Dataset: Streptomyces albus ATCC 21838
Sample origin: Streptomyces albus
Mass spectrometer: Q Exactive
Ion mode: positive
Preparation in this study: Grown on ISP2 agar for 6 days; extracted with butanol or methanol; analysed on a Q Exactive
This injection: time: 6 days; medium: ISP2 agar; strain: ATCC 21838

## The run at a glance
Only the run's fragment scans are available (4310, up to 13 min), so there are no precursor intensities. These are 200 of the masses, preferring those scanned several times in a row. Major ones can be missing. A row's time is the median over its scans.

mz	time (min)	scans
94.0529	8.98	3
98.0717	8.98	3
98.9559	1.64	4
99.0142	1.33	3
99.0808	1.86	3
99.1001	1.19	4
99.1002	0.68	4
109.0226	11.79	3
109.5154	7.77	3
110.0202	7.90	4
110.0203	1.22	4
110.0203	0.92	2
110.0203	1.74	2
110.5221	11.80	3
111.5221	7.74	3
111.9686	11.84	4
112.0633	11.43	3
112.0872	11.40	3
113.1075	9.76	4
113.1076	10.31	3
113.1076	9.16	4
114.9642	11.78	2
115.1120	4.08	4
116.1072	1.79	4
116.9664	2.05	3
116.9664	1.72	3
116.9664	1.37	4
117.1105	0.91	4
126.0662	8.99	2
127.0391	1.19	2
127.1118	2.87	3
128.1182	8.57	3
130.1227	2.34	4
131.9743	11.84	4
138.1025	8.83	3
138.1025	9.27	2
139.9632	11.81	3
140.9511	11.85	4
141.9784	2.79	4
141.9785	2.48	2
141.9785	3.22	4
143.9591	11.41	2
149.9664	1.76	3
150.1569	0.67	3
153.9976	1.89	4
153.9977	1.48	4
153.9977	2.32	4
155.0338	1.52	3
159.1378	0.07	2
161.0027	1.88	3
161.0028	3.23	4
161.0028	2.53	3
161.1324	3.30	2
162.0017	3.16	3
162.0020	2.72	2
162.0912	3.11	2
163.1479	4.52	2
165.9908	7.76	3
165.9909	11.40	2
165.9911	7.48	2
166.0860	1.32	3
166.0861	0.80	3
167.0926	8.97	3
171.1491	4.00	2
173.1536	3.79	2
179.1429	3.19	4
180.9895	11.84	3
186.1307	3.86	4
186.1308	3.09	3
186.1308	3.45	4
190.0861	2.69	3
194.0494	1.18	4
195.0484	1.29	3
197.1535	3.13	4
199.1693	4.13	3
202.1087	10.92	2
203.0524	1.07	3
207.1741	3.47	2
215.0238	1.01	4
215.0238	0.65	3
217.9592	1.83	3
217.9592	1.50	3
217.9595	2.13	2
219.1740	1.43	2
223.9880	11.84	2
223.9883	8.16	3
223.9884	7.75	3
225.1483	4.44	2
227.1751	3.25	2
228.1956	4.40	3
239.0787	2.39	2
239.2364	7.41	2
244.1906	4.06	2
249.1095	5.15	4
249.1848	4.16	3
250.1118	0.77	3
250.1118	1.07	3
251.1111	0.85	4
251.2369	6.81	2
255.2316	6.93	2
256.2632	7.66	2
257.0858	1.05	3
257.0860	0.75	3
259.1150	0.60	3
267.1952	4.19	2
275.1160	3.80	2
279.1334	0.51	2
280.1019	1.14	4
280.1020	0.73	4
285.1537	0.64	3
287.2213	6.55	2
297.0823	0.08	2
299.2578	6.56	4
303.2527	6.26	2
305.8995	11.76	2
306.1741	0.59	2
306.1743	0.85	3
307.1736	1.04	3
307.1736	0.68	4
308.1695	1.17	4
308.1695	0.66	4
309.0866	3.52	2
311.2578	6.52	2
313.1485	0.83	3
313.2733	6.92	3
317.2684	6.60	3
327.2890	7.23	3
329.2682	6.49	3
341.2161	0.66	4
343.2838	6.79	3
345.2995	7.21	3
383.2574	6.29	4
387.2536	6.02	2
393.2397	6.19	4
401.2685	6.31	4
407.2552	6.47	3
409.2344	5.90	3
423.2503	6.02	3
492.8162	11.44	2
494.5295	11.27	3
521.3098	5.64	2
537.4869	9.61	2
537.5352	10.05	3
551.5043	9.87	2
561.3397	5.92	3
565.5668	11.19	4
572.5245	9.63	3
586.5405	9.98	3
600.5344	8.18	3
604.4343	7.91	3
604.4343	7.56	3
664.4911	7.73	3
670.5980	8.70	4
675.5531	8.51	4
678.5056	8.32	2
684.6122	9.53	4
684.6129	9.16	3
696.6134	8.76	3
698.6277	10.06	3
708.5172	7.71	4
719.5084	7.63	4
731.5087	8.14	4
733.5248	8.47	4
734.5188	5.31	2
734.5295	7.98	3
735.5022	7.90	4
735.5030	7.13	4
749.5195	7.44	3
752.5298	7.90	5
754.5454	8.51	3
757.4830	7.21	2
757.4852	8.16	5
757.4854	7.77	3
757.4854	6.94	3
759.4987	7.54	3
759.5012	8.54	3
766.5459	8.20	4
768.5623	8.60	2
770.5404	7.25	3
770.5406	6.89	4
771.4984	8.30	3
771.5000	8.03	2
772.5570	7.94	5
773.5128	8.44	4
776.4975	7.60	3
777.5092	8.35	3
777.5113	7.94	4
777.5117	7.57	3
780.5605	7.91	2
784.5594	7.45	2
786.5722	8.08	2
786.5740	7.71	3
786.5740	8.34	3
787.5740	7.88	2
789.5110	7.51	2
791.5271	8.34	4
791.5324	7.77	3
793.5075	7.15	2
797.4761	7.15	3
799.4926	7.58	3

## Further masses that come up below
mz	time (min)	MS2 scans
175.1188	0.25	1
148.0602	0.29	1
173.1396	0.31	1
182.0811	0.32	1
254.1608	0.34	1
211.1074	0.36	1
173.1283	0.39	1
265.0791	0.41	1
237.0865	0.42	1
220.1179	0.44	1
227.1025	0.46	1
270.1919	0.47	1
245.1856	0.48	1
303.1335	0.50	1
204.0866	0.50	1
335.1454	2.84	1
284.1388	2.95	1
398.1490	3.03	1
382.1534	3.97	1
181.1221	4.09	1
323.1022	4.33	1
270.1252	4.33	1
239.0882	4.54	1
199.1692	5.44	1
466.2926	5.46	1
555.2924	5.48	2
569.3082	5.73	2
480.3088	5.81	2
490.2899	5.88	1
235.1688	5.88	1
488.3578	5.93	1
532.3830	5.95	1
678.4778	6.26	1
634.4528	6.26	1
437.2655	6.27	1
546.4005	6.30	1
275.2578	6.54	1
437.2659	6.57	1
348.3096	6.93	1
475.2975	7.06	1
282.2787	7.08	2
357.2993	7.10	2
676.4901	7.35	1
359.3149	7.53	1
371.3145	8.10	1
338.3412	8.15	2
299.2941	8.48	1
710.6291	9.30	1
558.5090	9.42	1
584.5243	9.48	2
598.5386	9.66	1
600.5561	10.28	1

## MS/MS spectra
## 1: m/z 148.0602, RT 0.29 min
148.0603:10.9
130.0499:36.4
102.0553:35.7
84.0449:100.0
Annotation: Best structure, with high confidence: glutamic acid, NC(CCC(=O)O)C(=O)O (C5H9NO4, [M+H]+). Confidence 0.93.
Peak assignments:
84.0449: C4H6NO+ (loss of CH2O2 + H2O)
102.0553: C4H8NO2+ (loss of CH2O2)
130.0499: C5H8NO3+ (loss of H2O)
148.0603: C5H10NO4+ (precursor)
Structure candidates for C5H9NO4 [M+H]+, most likely first:
glutamic acid, NC(CCC(=O)O)C(=O)O: 0.93
other: 0.07

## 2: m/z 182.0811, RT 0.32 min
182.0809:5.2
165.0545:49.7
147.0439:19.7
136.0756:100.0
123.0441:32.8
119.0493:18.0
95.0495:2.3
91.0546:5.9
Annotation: Level 2: Tyrosine | C9H11NO3 | [M+H]+ | NC(Cc1ccc(O)cc1)C(=O)O. Compound class: Carboxylic acids and derivatives.
Peak assignments:
91.0546: C7H7+ (loss of C2H5NO3)
95.0495: C6H7O+ (loss of C3H5NO2)
119.0493: C8H7O+ (loss of CH5NO2)
123.0441: C7H7O2+ (loss of C2H5NO)
136.0756: C8H10NO+ (loss of CH2O2)
147.0439: C9H7O2+ (loss of H2O + NH3)
165.0545: C9H9O3+ (loss of NH3)
182.0809: C9H12NO3+ (precursor)

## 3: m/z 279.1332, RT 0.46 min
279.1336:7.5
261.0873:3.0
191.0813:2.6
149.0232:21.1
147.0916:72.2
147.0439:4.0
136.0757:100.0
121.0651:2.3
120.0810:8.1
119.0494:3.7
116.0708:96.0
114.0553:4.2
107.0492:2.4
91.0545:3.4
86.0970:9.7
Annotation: [M+H]+ of C14H18N2O4. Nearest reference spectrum tyrosyl-proline, NC(Cc1ccc(O)cc1)C(=O)N1CCCC1C(=O)O; the fit is partial, so an isomer is as likely.
Peak assignments:
91.0545: C7H7+
114.0553: C5H8NO2+
116.0708: C5H10NO2+
119.0494: C8H7O+
121.0651: C8H9O+
136.0757: C8H10NO+
147.0439: C9H7O2+
147.0916: C9H11N2+
279.1336: C14H19N2O4+ (precursor)

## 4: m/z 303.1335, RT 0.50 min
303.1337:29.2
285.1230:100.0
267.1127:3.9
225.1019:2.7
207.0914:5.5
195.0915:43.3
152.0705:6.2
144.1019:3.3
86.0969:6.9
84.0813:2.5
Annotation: Tentatively Aspergillspin B, OCC(O)C(O)CC(O)c1nccc2c1[nH]c1ccccc12 (C16H18N2O4, [M+H]+). Confidence 0.53.
Peak assignments:
86.0969: C5H12N+
152.0705: C8H10NO2+
195.0915: C13H11N2+
207.0914: C14H11N2+
285.1230: C16H17N2O3+ (loss of H2O)
303.1337: C16H19N2O4+ (precursor)
Structure candidates for C16H18N2O4 [M+H]+, most likely first:
Aspergillspin B, OCC(O)C(O)CC(O)c1nccc2c1[nH]c1ccccc12: 0.53
other: 0.47

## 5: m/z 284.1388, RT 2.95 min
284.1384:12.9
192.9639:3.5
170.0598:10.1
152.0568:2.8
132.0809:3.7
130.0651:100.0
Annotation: cyclo(L-Trp-L-Pro), O=C1NC(Cc2c[nH]c3ccccc23)C(=O)N2CCCC12 or a close isomer (C16H17N3O2, [M+H]+). Confidence 0.97. Likely class: Carboxylic acids and derivatives.
Peak assignments:
130.0651: C9H8N+
170.0598: C11H8NO+
284.1384: C16H18N3O2+ (precursor)

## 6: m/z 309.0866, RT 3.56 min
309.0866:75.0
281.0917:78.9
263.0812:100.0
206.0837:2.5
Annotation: Likely Flazin, O=C(O)c1cc2c([nH]c3ccccc32)c(-c2ccc(CO)o2)n1 (C17H12N2O4, [M+H]+). Confidence 0.76.
Peak assignments:
263.0812: C16H11N2O2+ (loss of CH2O2)
281.0917: C16H13N2O3+ (loss of CO)
309.0866: C17H13N2O4+ (precursor)
Structure candidates for C17H12N2O4 [M+H]+, most likely first:
Flazin, O=C(O)c1cc2c([nH]c3ccccc32)c(-c2ccc(CO)o2)n1: 0.76
other: 0.24

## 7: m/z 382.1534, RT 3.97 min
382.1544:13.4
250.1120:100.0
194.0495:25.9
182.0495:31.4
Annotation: Likely CSc1nc(NCC=C(C)C)c2ncn(C3OC(CO)C(O)C3O)c2n1 (C16H23N5O4S, [M+H]+). Confidence 0.74. Likely class: Purine nucleosides.
Structure candidates for C16H23N5O4S [M+H]+, most likely first:
CSc1nc(NCC=C(C)C)c2ncn(C3OC(CO)C(O)C3O)c2n1: 0.74
other: 0.26

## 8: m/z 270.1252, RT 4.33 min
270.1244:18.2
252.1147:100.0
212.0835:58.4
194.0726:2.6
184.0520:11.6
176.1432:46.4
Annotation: Tentatively CCc1cccc(C)c1N(C(=O)CCl)C(C)CO (C14H20ClNO2, [M+H]+). Confidence 0.68. Likely class: Benzene and substituted derivatives.
Peak assignments:
176.1432: C12H18N+ (loss of C2H3ClO2)
184.0520: C9H11ClNO+ (loss of C5H10O)
212.0835: C11H15ClNO+ (loss of C3H6O)
252.1147: C14H19ClNO+ (loss of H2O)
270.1244: C14H21ClNO2+ (precursor)
Structure candidates for C14H20ClNO2 [M+H]+, most likely first:
CCc1cccc(C)c1N(C(=O)CCl)C(C)CO: 0.68
other: 0.32

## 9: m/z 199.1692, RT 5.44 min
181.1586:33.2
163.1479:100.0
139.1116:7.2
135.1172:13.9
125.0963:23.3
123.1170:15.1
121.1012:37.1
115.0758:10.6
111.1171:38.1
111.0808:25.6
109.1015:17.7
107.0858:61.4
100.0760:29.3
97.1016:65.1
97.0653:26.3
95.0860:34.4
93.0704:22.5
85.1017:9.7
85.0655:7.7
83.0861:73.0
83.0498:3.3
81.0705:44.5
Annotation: Tentatively 5-Dodecanolide, CCCCCCCC1CCCC(=O)O1 (C12H22O2, [M+H]+). Confidence 0.69. Likely class: Lactones.
Peak assignments:
81.0705: C6H9+
83.0861: C6H11+
85.0655: C5H9O+
85.1017: C6H13+
93.0704: C7H9+
95.0860: C7H11+
97.0653: C6H9O+
97.1016: C7H13+
107.0858: C8H11+
109.1015: C8H13+ (loss of C4H10O2)
111.0808: C7H11O+ (loss of C5H12O)
111.1171: C8H15+ (loss of C4H8O2)
115.0758: C6H11O2+ (loss of C6H12)
121.1012: C9H13+
123.1170: C9H15+ (loss of C3H8O2)
125.0963: C8H13O+ (loss of C4H10O)
135.1172: C10H15+
139.1116: C9H15O+ (loss of C3H8O)
163.1479: C12H19+ (loss of 2 H2O)
181.1586: C12H21O+ (loss of H2O)
Structure candidates for C12H22O2 [M+H]+, most likely first:
5-Dodecanolide, CCCCCCCC1CCCC(=O)O1: 0.69
gamma-Dodecalactone, CCCCCCCCC1CCC(=O)O1: 0.05
7-Hexyloxepan-2-one, CCCCCCC1CCCCC(=O)O1: 0.05
other: 0.21

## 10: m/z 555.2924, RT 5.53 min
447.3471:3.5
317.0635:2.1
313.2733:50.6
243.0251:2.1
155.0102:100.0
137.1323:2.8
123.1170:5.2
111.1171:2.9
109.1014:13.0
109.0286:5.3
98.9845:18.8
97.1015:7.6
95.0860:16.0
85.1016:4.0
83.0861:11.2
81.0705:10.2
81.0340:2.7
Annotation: Probably LPI 16:0, C25H49O12P, as [M+H-H2O]+. Confidence 0.82.
Peak assignments:
81.0705: C6H9+
83.0861: C6H11+
85.1016: C6H13+
95.0860: C7H11+
97.1015: C7H13+
98.9845: H4O4P+
109.0286: C6H5O2+
109.1014: C8H13+
123.1170: C9H15+
155.0102: C3H8O5P+
313.2733: C19H37O3+

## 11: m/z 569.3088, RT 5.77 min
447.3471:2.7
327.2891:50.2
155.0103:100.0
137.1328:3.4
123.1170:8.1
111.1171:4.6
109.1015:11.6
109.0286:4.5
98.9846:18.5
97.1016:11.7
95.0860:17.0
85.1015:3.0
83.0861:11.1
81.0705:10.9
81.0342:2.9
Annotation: Tentatively the lipid LPI 17:0 (C26H51O12P, [M+H-H2O]+). Confidence 0.60.
Peak assignments:
81.0705: C6H9+
83.0861: C6H11+
95.0860: C7H11+
97.1016: C7H13+
98.9846: H4O4P+
109.0286: C6H5O2+
109.1015: C8H13+
111.1171: C8H15+
123.1170: C9H15+
155.0103: C3H8O5P+
327.2891: C20H39O3+

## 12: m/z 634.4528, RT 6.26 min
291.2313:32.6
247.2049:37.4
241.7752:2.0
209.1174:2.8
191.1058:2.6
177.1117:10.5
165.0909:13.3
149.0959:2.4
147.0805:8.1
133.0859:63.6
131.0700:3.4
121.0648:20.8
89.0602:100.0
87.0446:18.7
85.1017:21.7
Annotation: Tentatively Nonoxynol-9, CCCCCCCCCc1ccc(OCCOCCOCCOCCOCCOCCOCCOCCOCCO)cc1 (C33H60O10, [M+NH4]+). Confidence 0.52.
Peak assignments:
85.1017: C6H13+
87.0446: C4H7O2+
89.0602: C4H9O2+
121.0648: C8H9O+
133.0859: C6H13O3+
147.0805: C10H11O+
165.0909: C10H13O2+
177.1117: C8H17O4+
291.2313: C19H31O2+
Structure candidates for C33H60O10 [M+NH4]+, most likely first:
Nonoxynol-9, CCCCCCCCCc1ccc(OCCOCCOCCOCCOCCOCCOCCOCCOCCO)cc1: 0.52
CCCCCCC(C)(C)c1ccc(OCCOCCOCCOCCOCCOCCOCCOCCOCCO)cc1: 0.08
CCC(C)CC(C)(CC)c1ccc(OCCOCCOCCOCCOCCOCCOCCOCCOCCO)cc1: 0.06
CCC(C)CCC(CC)c1ccc(OCCOCCOCCOCCOCCOCCOCCOCCOCCO)cc1: 0.06
other: 0.28

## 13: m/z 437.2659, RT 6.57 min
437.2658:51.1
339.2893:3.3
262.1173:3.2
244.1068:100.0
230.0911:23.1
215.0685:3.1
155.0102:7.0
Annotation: Tentatively CC=C(C)C(O)C(C)C=C(C)C=CCC(C)C=Cc1oc(OC)c(CC)c(=O)c1C (C26H38O4, [M+Na]+). Confidence 0.63. Likely class: Prenol lipids. Another ion of the same compound would help confirm this.
Peak assignments:
230.0911: C12H15NaO3+•
244.1068: C13H17NaO3+•
437.2658: C26H38NaO4+ (precursor)

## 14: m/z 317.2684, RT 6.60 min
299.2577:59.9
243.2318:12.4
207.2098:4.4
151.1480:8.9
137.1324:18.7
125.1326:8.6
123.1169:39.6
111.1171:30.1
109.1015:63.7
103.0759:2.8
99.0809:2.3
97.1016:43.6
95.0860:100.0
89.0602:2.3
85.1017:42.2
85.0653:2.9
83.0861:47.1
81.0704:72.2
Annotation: Lipid MG 15:0 (C18H36O4, [M+H]+); chains and positions are not fixed. Confidence 0.97.
Peak assignments:
81.0704: C6H9+
83.0861: C6H11+
85.1017: C6H13+
95.0860: C7H11+
97.1016: C7H13+
109.1015: C8H13+
111.1171: C8H15+
123.1169: C9H15+
125.1326: C9H17+
137.1324: C10H17+
151.1480: C11H19+
243.2318: C15H31O2+ (loss of C3H6O2)
299.2577: C18H35O3+ (loss of H2O)

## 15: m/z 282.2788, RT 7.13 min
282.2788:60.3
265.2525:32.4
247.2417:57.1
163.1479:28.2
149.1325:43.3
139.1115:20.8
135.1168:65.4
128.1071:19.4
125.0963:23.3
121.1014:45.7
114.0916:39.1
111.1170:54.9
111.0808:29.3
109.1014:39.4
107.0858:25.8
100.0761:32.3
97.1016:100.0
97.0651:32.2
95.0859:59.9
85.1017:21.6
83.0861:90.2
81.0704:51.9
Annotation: Tentatively the lipid FA 18:1 amide (C18H35NO, [M+H]+). Confidence 0.52.
Peak assignments:
81.0704: C6H9+
83.0861: C6H11+
85.1017: C6H13+
95.0859: C7H11+
97.0651: C6H9O+
97.1016: C7H13+
100.0761: C5H10NO+
107.0858: C8H11+
109.1014: C8H13+
111.0808: C7H11O+
111.1170: C8H15+
114.0916: C6H12NO+
121.1014: C9H13+
125.0963: C8H13O+
128.1071: C7H14NO+
135.1168: C10H15+
139.1115: C9H15O+
149.1325: C11H17+
247.2417: C18H31+ (loss of H2O + NH3)
265.2525: C18H33O+ (loss of NH3)
282.2788: C18H36NO+ (precursor)

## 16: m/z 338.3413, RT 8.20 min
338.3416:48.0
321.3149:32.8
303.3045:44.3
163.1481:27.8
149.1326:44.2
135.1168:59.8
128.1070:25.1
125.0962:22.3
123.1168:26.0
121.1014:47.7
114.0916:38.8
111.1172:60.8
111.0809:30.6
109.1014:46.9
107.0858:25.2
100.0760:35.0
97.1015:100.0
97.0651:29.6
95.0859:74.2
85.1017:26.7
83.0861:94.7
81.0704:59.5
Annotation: Lipid FA 22:1 amide (C22H43NO, [M+H]+), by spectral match.
Peak assignments:
81.0704: C6H9+
83.0861: C6H11+
85.1017: C6H13+
95.0859: C7H11+
97.0651: C6H9O+
97.1015: C7H13+
100.0760: C5H10NO+
107.0858: C8H11+
109.1014: C8H13+
111.0809: C7H11O+
111.1172: C8H15+
114.0916: C6H12NO+
121.1014: C9H13+
123.1168: C9H15+
125.0962: C8H13O+
128.1070: C7H14NO+
135.1168: C10H15+
149.1326: C11H17+
163.1481: C12H19+
303.3045: C22H39+ (loss of H2O + NH3)
321.3149: C22H41O+ (loss of NH3)
338.3416: C22H44NO+ (precursor)

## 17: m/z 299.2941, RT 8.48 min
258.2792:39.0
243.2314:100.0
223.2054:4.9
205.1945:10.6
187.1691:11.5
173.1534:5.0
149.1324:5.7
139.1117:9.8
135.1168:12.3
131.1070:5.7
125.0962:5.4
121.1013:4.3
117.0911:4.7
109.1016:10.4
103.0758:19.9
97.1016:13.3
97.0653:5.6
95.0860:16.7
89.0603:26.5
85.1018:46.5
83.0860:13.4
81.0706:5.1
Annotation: Tentatively the lipid FA 15:0 ester of butanol (C19H38O2, [M+H]+). Confidence 0.51.
Peak assignments:
81.0706: C6H9+
83.0860: C6H11+
85.1018: C6H13+
95.0860: C7H11+
97.0653: C6H9O+
97.1016: C7H13+
103.0758: C5H11O2+
109.1016: C8H13+
117.0911: C6H13O2+
121.1013: C9H13+
125.0962: C8H13O+
131.1070: C7H15O2+
135.1168: C10H15+
139.1117: C9H15O+
149.1324: C11H17+
173.1534: C10H21O2+
187.1691: C11H23O2+
243.2314: C15H31O2+ (loss of C4H8)

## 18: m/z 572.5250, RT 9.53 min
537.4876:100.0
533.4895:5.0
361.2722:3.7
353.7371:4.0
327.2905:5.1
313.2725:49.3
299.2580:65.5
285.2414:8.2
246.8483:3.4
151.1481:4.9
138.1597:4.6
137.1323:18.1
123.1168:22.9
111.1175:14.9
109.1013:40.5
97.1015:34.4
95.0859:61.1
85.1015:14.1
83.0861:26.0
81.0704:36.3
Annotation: diacylglycerol; DG 15:0_16:0; C34H66O5; [M+NH4]+.
Peak assignments:
81.0704: C6H9+
83.0861: C6H11+
85.1015: C6H13+
95.0859: C7H11+
97.1015: C7H13+
109.1013: C8H13+
111.1175: C8H15+
123.1168: C9H15+
137.1323: C10H17+
151.1481: C11H19+
299.2580: C18H35O3+
327.2905: C20H39O3+
537.4876: C34H65O4+ (loss of H2O + NH3)

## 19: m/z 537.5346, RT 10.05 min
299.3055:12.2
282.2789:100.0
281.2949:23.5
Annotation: Likely N-[2-(hexadecanoylamino)ethyl]hexadecanamide, CCCCCCCCCCCCCCCC(=O)NCCNC(=O)CCCCCCCCCCCCCCC or a close isomer (C34H68N2O2, [M+H]+). Confidence 0.73.
Peak assignments:
281.2949: C18H37N2+
282.2789: C18H36NO+
299.3055: C18H39N2O+

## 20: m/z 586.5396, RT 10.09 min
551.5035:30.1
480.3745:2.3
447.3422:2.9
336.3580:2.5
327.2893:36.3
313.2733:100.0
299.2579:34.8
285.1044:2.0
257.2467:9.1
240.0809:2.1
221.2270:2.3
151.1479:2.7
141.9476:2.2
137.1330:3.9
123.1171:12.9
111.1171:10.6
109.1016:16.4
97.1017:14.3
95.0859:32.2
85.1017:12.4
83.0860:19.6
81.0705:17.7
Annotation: Lipid: DG 32:0 (C35H68O5, [M+NH4]+).
Peak assignments:
81.0705: C6H9+
83.0860: C6H11+
85.1017: C6H13+
95.0859: C7H11+
97.1017: C7H13+
109.1016: C8H13+
111.1171: C8H15+
123.1171: C9H15+
299.2579: C18H35O3+
313.2733: C19H37O3+
327.2893: C20H39O3+
551.5035: C35H67O4+ (loss of H2O + NH3)

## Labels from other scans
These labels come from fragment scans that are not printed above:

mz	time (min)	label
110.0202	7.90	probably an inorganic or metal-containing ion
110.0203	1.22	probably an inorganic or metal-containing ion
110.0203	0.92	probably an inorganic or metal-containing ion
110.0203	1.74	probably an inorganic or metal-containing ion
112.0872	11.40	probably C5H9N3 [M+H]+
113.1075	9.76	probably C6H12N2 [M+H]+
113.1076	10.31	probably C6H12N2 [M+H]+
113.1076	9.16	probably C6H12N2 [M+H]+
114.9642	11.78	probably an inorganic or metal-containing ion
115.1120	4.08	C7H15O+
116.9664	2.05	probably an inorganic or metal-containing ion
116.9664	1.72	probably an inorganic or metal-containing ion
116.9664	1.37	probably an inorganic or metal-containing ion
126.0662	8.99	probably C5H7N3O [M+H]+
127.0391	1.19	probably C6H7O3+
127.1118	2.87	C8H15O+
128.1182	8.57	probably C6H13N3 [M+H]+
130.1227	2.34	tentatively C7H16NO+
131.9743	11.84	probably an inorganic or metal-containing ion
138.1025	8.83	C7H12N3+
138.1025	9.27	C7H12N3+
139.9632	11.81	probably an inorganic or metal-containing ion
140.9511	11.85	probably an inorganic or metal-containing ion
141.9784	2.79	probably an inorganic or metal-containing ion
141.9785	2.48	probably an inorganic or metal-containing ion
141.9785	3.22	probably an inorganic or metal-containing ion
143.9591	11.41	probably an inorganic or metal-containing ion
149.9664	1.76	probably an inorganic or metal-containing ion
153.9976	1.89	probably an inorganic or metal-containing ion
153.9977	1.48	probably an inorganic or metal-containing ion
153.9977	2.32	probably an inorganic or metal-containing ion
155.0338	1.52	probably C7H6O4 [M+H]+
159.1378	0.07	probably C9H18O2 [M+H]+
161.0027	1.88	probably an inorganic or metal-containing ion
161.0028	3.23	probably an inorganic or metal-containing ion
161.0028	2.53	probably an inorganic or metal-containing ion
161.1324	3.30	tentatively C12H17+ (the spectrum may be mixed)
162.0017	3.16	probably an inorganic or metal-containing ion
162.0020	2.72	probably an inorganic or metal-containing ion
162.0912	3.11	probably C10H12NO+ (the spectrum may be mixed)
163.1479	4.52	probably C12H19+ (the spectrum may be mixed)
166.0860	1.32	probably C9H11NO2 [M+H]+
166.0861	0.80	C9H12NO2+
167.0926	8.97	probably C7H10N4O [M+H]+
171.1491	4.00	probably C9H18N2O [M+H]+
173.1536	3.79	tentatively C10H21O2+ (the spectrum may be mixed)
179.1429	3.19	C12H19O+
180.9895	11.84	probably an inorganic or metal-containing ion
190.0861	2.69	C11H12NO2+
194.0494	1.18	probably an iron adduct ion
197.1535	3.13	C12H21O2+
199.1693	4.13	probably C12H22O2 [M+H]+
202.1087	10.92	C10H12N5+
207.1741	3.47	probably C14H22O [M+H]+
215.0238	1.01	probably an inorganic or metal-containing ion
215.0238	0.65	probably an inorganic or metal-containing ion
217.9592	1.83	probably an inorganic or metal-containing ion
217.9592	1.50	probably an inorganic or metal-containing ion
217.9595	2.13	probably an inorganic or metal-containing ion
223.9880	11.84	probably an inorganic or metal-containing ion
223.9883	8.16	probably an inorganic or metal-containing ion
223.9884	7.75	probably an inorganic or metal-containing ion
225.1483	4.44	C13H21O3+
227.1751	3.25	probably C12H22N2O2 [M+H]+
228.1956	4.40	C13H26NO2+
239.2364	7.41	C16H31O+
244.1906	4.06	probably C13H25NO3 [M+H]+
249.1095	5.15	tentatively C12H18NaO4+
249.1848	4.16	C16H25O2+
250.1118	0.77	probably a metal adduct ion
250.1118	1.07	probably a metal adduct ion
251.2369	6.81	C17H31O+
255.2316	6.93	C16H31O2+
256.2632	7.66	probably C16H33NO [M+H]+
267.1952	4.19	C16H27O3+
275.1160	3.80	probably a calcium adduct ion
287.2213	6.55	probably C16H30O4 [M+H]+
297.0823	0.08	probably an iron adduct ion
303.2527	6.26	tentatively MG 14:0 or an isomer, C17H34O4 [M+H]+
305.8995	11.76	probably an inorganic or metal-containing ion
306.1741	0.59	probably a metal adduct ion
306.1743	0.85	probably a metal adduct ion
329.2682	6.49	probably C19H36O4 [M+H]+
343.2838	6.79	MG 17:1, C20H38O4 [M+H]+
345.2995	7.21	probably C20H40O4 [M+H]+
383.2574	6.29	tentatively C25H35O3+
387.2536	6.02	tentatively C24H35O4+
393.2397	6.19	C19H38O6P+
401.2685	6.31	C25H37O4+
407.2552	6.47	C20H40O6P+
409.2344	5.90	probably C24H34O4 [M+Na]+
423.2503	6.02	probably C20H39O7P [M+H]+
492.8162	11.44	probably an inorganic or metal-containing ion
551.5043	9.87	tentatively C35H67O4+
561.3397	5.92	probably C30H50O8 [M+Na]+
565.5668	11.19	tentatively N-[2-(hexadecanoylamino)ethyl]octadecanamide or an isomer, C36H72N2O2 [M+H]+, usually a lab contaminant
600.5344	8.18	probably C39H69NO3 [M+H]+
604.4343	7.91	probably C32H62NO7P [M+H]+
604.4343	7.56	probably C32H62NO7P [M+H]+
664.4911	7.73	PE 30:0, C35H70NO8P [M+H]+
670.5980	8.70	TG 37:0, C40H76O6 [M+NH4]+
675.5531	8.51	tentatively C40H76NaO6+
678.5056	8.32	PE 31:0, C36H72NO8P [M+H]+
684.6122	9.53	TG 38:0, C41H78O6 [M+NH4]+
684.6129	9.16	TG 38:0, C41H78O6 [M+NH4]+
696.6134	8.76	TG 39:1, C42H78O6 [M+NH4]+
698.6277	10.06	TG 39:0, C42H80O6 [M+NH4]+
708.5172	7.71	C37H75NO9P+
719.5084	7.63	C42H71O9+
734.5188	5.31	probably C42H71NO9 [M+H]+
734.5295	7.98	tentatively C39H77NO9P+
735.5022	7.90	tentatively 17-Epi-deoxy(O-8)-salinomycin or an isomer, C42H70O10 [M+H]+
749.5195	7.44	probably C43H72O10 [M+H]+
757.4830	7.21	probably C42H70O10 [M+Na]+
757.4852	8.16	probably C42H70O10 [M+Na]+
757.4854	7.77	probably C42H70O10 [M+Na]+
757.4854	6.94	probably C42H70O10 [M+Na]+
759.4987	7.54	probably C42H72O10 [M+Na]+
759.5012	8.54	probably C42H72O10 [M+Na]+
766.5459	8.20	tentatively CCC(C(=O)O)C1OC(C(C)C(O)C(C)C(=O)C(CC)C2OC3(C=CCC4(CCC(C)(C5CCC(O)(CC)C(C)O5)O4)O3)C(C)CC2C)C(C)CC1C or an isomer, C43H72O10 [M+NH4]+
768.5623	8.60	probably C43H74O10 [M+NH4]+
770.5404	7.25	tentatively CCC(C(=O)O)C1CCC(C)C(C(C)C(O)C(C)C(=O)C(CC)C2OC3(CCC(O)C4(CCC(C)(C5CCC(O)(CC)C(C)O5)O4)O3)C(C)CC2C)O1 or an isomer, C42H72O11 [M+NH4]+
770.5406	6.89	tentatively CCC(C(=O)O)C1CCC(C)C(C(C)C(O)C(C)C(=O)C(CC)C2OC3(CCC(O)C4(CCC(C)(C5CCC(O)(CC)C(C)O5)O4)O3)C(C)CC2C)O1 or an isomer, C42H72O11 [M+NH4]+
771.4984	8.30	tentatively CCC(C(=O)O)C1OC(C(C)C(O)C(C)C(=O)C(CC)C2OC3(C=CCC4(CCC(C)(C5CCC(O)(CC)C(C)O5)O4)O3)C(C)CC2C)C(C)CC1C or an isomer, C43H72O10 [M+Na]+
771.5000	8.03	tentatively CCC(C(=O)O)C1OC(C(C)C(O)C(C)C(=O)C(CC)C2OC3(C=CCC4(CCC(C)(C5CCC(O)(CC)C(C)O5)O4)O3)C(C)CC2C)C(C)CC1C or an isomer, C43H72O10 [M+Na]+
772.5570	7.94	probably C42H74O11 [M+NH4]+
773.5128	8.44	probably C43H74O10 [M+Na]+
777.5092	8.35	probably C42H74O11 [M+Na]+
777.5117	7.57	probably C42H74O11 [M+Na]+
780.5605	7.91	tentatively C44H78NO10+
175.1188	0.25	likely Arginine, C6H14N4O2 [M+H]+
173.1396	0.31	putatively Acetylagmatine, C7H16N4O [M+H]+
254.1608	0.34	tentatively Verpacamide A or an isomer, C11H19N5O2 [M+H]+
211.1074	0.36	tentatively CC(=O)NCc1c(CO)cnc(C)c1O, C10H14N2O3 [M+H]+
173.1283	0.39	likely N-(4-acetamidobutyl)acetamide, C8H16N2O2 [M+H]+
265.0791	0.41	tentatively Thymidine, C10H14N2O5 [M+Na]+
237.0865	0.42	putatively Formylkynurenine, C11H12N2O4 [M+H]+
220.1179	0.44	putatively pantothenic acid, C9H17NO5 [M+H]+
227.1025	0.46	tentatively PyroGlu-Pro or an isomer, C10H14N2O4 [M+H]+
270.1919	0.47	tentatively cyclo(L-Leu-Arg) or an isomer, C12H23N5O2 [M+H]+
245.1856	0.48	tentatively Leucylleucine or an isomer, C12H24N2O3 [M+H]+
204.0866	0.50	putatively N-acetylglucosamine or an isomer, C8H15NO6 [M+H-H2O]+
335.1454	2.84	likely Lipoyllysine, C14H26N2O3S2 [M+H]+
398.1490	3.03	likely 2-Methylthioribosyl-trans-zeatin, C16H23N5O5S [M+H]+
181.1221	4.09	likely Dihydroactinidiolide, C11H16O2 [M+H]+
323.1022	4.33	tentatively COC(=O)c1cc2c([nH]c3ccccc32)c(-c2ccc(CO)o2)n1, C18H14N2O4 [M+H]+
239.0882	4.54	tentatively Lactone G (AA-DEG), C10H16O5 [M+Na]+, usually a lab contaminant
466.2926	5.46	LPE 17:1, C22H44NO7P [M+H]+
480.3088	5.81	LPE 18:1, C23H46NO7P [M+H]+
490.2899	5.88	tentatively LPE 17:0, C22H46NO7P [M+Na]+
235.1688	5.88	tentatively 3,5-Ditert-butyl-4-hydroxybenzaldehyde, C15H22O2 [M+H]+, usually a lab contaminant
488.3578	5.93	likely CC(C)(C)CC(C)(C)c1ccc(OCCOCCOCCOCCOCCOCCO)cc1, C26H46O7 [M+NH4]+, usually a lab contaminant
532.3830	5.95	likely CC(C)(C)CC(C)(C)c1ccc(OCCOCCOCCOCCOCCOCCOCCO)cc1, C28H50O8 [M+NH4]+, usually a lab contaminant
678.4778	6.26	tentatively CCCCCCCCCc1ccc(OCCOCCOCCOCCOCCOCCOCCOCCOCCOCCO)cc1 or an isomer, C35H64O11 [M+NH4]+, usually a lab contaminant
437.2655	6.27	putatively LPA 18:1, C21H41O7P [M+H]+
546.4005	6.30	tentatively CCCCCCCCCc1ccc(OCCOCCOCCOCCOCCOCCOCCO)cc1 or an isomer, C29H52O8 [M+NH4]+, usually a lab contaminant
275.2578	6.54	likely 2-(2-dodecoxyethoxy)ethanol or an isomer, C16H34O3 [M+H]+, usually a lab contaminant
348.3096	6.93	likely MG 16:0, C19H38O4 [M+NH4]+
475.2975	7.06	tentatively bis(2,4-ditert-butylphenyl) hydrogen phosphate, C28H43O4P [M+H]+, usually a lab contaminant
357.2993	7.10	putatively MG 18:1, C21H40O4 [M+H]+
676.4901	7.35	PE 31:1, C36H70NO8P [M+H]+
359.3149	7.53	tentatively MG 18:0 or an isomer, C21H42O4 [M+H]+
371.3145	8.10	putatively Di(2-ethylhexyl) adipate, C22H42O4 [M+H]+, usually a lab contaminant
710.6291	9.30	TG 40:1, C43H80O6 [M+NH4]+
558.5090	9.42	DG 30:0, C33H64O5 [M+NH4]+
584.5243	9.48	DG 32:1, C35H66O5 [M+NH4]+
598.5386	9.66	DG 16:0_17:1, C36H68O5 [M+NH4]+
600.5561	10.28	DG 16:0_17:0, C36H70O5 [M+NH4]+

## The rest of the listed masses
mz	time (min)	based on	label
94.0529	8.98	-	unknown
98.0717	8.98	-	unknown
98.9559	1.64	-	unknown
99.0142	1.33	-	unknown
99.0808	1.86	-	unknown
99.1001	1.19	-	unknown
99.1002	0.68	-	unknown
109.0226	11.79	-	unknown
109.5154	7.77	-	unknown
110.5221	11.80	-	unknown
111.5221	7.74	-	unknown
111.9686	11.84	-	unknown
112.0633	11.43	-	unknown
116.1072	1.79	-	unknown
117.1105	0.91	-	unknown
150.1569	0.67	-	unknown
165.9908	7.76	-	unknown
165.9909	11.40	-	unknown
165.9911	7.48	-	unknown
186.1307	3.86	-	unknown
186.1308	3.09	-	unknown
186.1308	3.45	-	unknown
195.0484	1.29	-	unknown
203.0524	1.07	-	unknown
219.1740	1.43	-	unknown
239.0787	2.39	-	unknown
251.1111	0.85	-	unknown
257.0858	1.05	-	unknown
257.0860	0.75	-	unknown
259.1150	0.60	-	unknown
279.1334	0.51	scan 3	tentatively tyrosyl-proline or an isomer, C14H18N2O4 [M+H]+
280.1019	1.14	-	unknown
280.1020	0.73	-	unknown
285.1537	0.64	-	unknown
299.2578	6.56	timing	probably [M+H-H2O]+ of the molecule that gives 317.2684 (MG 15:0)
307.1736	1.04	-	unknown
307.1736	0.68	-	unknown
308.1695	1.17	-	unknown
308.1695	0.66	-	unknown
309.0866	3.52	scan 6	likely Flazin, C17H12N2O4 [M+H]+
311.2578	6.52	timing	probably [M+H-H2O]+ of the molecule that gives 329.2682 (C19H36O4)
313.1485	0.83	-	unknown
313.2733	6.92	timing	probably [M+H-H2O]+ of the molecule that gives 348.3096 (likely MG 16:0)
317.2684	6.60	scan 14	MG 15:0, C18H36O4 [M+H]+
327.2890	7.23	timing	probably [M+H-H2O]+ of the molecule that gives 345.2995 (C20H40O4)
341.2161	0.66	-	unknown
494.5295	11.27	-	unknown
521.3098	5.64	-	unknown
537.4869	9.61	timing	probably [M+H-H2O]+ of the molecule that gives 572.5245 (DG 15:0_16:0)
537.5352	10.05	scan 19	likely N-[2-(hexadecanoylamino)ethyl]hexadecanamide or an isomer, C34H68N2O2 [M+H]+, usually a lab contaminant
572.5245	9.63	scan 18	DG 15:0_16:0, C34H66O5 [M+NH4]+
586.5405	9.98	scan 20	DG 32:0, C35H68O5 [M+NH4]+
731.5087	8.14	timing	probably [M+H-H2O]+ of the molecule that gives 766.5459 (C43H72O10)
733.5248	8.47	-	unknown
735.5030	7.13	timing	probably [M+H]+ of the molecule that gives 757.4830 (C42H70O10)
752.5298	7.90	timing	probably [M+NH4]+ of the molecule that gives 735.5022 (tentatively 17-Epi-deoxy(O-8)-salinomycin or an isomer)
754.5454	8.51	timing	probably [M+NH4]+ of the molecule that gives 759.5012 (C42H72O10)
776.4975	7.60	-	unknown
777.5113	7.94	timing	probably [M+Na]+ of the molecule that gives 772.5570 (C42H74O11)
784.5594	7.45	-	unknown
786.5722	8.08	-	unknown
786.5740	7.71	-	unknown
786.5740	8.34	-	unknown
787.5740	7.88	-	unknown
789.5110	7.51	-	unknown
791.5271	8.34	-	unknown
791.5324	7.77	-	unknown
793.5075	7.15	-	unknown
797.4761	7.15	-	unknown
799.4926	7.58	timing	probably [M+2Na-H]+ of the molecule that gives 777.5117 (C42H74O11)
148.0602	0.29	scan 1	glutamic acid, C5H9NO4 [M+H]+
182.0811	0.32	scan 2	putatively Tyrosine, C9H11NO3 [M+H]+
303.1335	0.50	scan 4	tentatively Aspergillspin B, C16H18N2O4 [M+H]+
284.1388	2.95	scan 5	cyclo(L-Trp-L-Pro) or an isomer, C16H17N3O2 [M+H]+
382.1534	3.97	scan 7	likely CSc1nc(NCC=C(C)C)c2ncn(C3OC(CO)C(O)C3O)c2n1, C16H23N5O4S [M+H]+
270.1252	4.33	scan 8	tentatively CCc1cccc(C)c1N(C(=O)CCl)C(C)CO, C14H20ClNO2 [M+H]+
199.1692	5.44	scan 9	tentatively 5-Dodecanolide, C12H22O2 [M+H]+
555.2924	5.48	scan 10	likely LPI 16:0, C25H49O12P [M+H-H2O]+
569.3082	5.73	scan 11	tentatively LPI 17:0, C26H51O12P [M+H-H2O]+
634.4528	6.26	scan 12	tentatively Nonoxynol-9, C33H60O10 [M+NH4]+, usually a lab contaminant
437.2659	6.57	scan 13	tentatively CC=C(C)C(O)C(C)C=C(C)C=CCC(C)C=Cc1oc(OC)c(CC)c(=O)c1C, C26H38O4 [M+Na]+
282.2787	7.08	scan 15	tentatively FA 18:1 amide, C18H35NO [M+H]+, usually a lab contaminant
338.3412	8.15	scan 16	putatively FA 22:1 amide, C22H43NO [M+H]+, usually a lab contaminant
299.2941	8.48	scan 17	tentatively FA 15:0 ester of butanol, C19H38O2 [M+H]+

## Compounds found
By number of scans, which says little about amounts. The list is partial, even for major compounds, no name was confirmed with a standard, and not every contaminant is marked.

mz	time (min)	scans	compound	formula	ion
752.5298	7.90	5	tentatively 17-Epi-deoxy(O-8)-salinomycin or an isomer	C42H70O10	probably [M+NH4]+
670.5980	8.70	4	TG 37:0	C40H76O6	[M+NH4]+
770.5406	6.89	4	tentatively CCC(C(=O)O)C1CCC(C)C(C(C)C(O)C(C)C(=O)C(CC)C2OC3(CCC(O)C4(CCC(C)(C5CCC(O)(CC)C(C)O5)O4)O3)C(C)CC2C)O1 or an isomer	C42H72O11	[M+NH4]+
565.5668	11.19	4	tentatively N-[2-(hexadecanoylamino)ethyl]octadecanamide or an isomer, usually a lab contaminant	C36H72N2O2	[M+H]+
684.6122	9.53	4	TG 38:0	C41H78O6	[M+NH4]+
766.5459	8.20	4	tentatively CCC(C(=O)O)C1OC(C(C)C(O)C(C)C(=O)C(CC)C2OC3(C=CCC4(CCC(C)(C5CCC(O)(CC)C(C)O5)O4)O3)C(C)CC2C)C(C)CC1C or an isomer	C43H72O10	[M+NH4]+
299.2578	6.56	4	MG 15:0	C18H36O4	probably [M+H-H2O]+
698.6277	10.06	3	TG 39:0	C42H80O6	[M+NH4]+
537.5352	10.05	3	likely N-[2-(hexadecanoylamino)ethyl]hexadecanamide or an isomer, usually a lab contaminant	C34H68N2O2	[M+H]+
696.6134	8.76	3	TG 39:1	C42H78O6	[M+NH4]+
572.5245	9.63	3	DG 15:0_16:0	C34H66O5	[M+NH4]+
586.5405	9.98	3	DG 32:0	C35H68O5	[M+NH4]+
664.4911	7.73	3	PE 30:0	C35H70NO8P	[M+H]+
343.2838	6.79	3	MG 17:1	C20H38O4	[M+H]+
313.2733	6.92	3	likely MG 16:0	C19H38O4	probably [M+H-H2O]+
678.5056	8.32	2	PE 31:0	C36H72NO8P	[M+H]+
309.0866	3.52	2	likely Flazin	C17H12N2O4	[M+H]+
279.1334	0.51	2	tentatively tyrosyl-proline or an isomer	C14H18N2O4	[M+H]+
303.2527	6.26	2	tentatively MG 14:0 or an isomer	C17H34O4	[M+H]+
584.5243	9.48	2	DG 32:1	C35H66O5	[M+NH4]+
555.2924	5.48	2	likely LPI 16:0	C25H49O12P	[M+H-H2O]+
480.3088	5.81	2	LPE 18:1	C23H46NO7P	[M+H]+
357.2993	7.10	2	putatively MG 18:1	C21H40O4	[M+H]+
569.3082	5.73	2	tentatively LPI 17:0	C26H51O12P	[M+H-H2O]+
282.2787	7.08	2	tentatively FA 18:1 amide, usually a lab contaminant	C18H35NO	[M+H]+
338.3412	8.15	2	putatively FA 22:1 amide, usually a lab contaminant	C22H43NO	[M+H]+
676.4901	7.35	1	PE 31:1	C36H70NO8P	[M+H]+
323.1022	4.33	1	tentatively COC(=O)c1cc2c([nH]c3ccccc32)c(-c2ccc(CO)o2)n1	C18H14N2O4	[M+H]+
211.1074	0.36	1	tentatively CC(=O)NCc1c(CO)cnc(C)c1O	C10H14N2O3	[M+H]+
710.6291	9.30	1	TG 40:1	C43H80O6	[M+NH4]+
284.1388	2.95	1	cyclo(L-Trp-L-Pro) or an isomer	C16H17N3O2	[M+H]+
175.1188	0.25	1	likely Arginine	C6H14N4O2	[M+H]+
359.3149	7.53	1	tentatively MG 18:0 or an isomer	C21H42O4	[M+H]+
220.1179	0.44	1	putatively pantothenic acid	C9H17NO5	[M+H]+
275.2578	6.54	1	likely 2-(2-dodecoxyethoxy)ethanol or an isomer, usually a lab contaminant	C16H34O3	[M+H]+
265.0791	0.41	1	tentatively Thymidine	C10H14N2O5	[M+Na]+
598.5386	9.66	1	DG 16:0_17:1	C36H68O5	[M+NH4]+
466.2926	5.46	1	LPE 17:1	C22H44NO7P	[M+H]+
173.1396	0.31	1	putatively Acetylagmatine	C7H16N4O	[M+H]+
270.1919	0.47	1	tentatively cyclo(L-Leu-Arg) or an isomer	C12H23N5O2	[M+H]+
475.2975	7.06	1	tentatively bis(2,4-ditert-butylphenyl) hydrogen phosphate, usually a lab contaminant	C28H43O4P	[M+H]+
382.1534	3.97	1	likely CSc1nc(NCC=C(C)C)c2ncn(C3OC(CO)C(O)C3O)c2n1	C16H23N5O4S	[M+H]+
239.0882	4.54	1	tentatively Lactone G (AA-DEG), usually a lab contaminant	C10H16O5	[M+Na]+
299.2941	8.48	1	tentatively FA 15:0 ester of butanol	C19H38O2	[M+H]+
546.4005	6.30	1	tentatively CCCCCCCCCc1ccc(OCCOCCOCCOCCOCCOCCOCCO)cc1 or an isomer, usually a lab contaminant	C29H52O8	[M+NH4]+
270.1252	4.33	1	tentatively CCc1cccc(C)c1N(C(=O)CCl)C(C)CO	C14H20ClNO2	[M+H]+
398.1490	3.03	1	likely 2-Methylthioribosyl-trans-zeatin	C16H23N5O5S	[M+H]+
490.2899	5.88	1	tentatively LPE 17:0	C22H46NO7P	[M+Na]+
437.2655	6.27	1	putatively LPA 18:1	C21H41O7P	[M+H]+
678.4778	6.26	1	tentatively CCCCCCCCCc1ccc(OCCOCCOCCOCCOCCOCCOCCOCCOCCOCCO)cc1 or an isomer, usually a lab contaminant	C35H64O11	[M+NH4]+
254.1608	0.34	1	tentatively Verpacamide A or an isomer	C11H19N5O2	[M+H]+
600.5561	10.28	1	DG 16:0_17:0	C36H70O5	[M+NH4]+
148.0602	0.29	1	glutamic acid	C5H9NO4	[M+H]+
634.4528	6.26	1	tentatively Nonoxynol-9, usually a lab contaminant	C33H60O10	[M+NH4]+
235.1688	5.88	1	tentatively 3,5-Ditert-butyl-4-hydroxybenzaldehyde, usually a lab contaminant	C15H22O2	[M+H]+
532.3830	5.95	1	likely CC(C)(C)CC(C)(C)c1ccc(OCCOCCOCCOCCOCCOCCOCCO)cc1, usually a lab contaminant	C28H50O8	[M+NH4]+
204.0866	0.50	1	putatively N-acetylglucosamine or an isomer	C8H15NO6	[M+H-H2O]+
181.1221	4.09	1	likely Dihydroactinidiolide	C11H16O2	[M+H]+
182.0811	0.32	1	putatively Tyrosine	C9H11NO3	[M+H]+
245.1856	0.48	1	tentatively Leucylleucine or an isomer	C12H24N2O3	[M+H]+
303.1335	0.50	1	tentatively Aspergillspin B	C16H18N2O4	[M+H]+
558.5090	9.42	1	DG 30:0	C33H64O5	[M+NH4]+
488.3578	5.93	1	likely CC(C)(C)CC(C)(C)c1ccc(OCCOCCOCCOCCOCCOCCO)cc1, usually a lab contaminant	C26H46O7	[M+NH4]+
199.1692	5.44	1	tentatively 5-Dodecanolide	C12H22O2	[M+H]+
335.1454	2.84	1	likely Lipoyllysine	C14H26N2O3S2	[M+H]+
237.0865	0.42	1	putatively Formylkynurenine	C11H12N2O4	[M+H]+
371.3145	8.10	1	putatively Di(2-ethylhexyl) adipate, usually a lab contaminant	C22H42O4	[M+H]+
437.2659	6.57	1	tentatively CC=C(C)C(O)C(C)C=C(C)C=CCC(C)C=Cc1oc(OC)c(CC)c(=O)c1C	C26H38O4	[M+Na]+
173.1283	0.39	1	likely N-(4-acetamidobutyl)acetamide	C8H16N2O2	[M+H]+
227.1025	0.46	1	tentatively PyroGlu-Pro or an isomer	C10H14N2O4	[M+H]+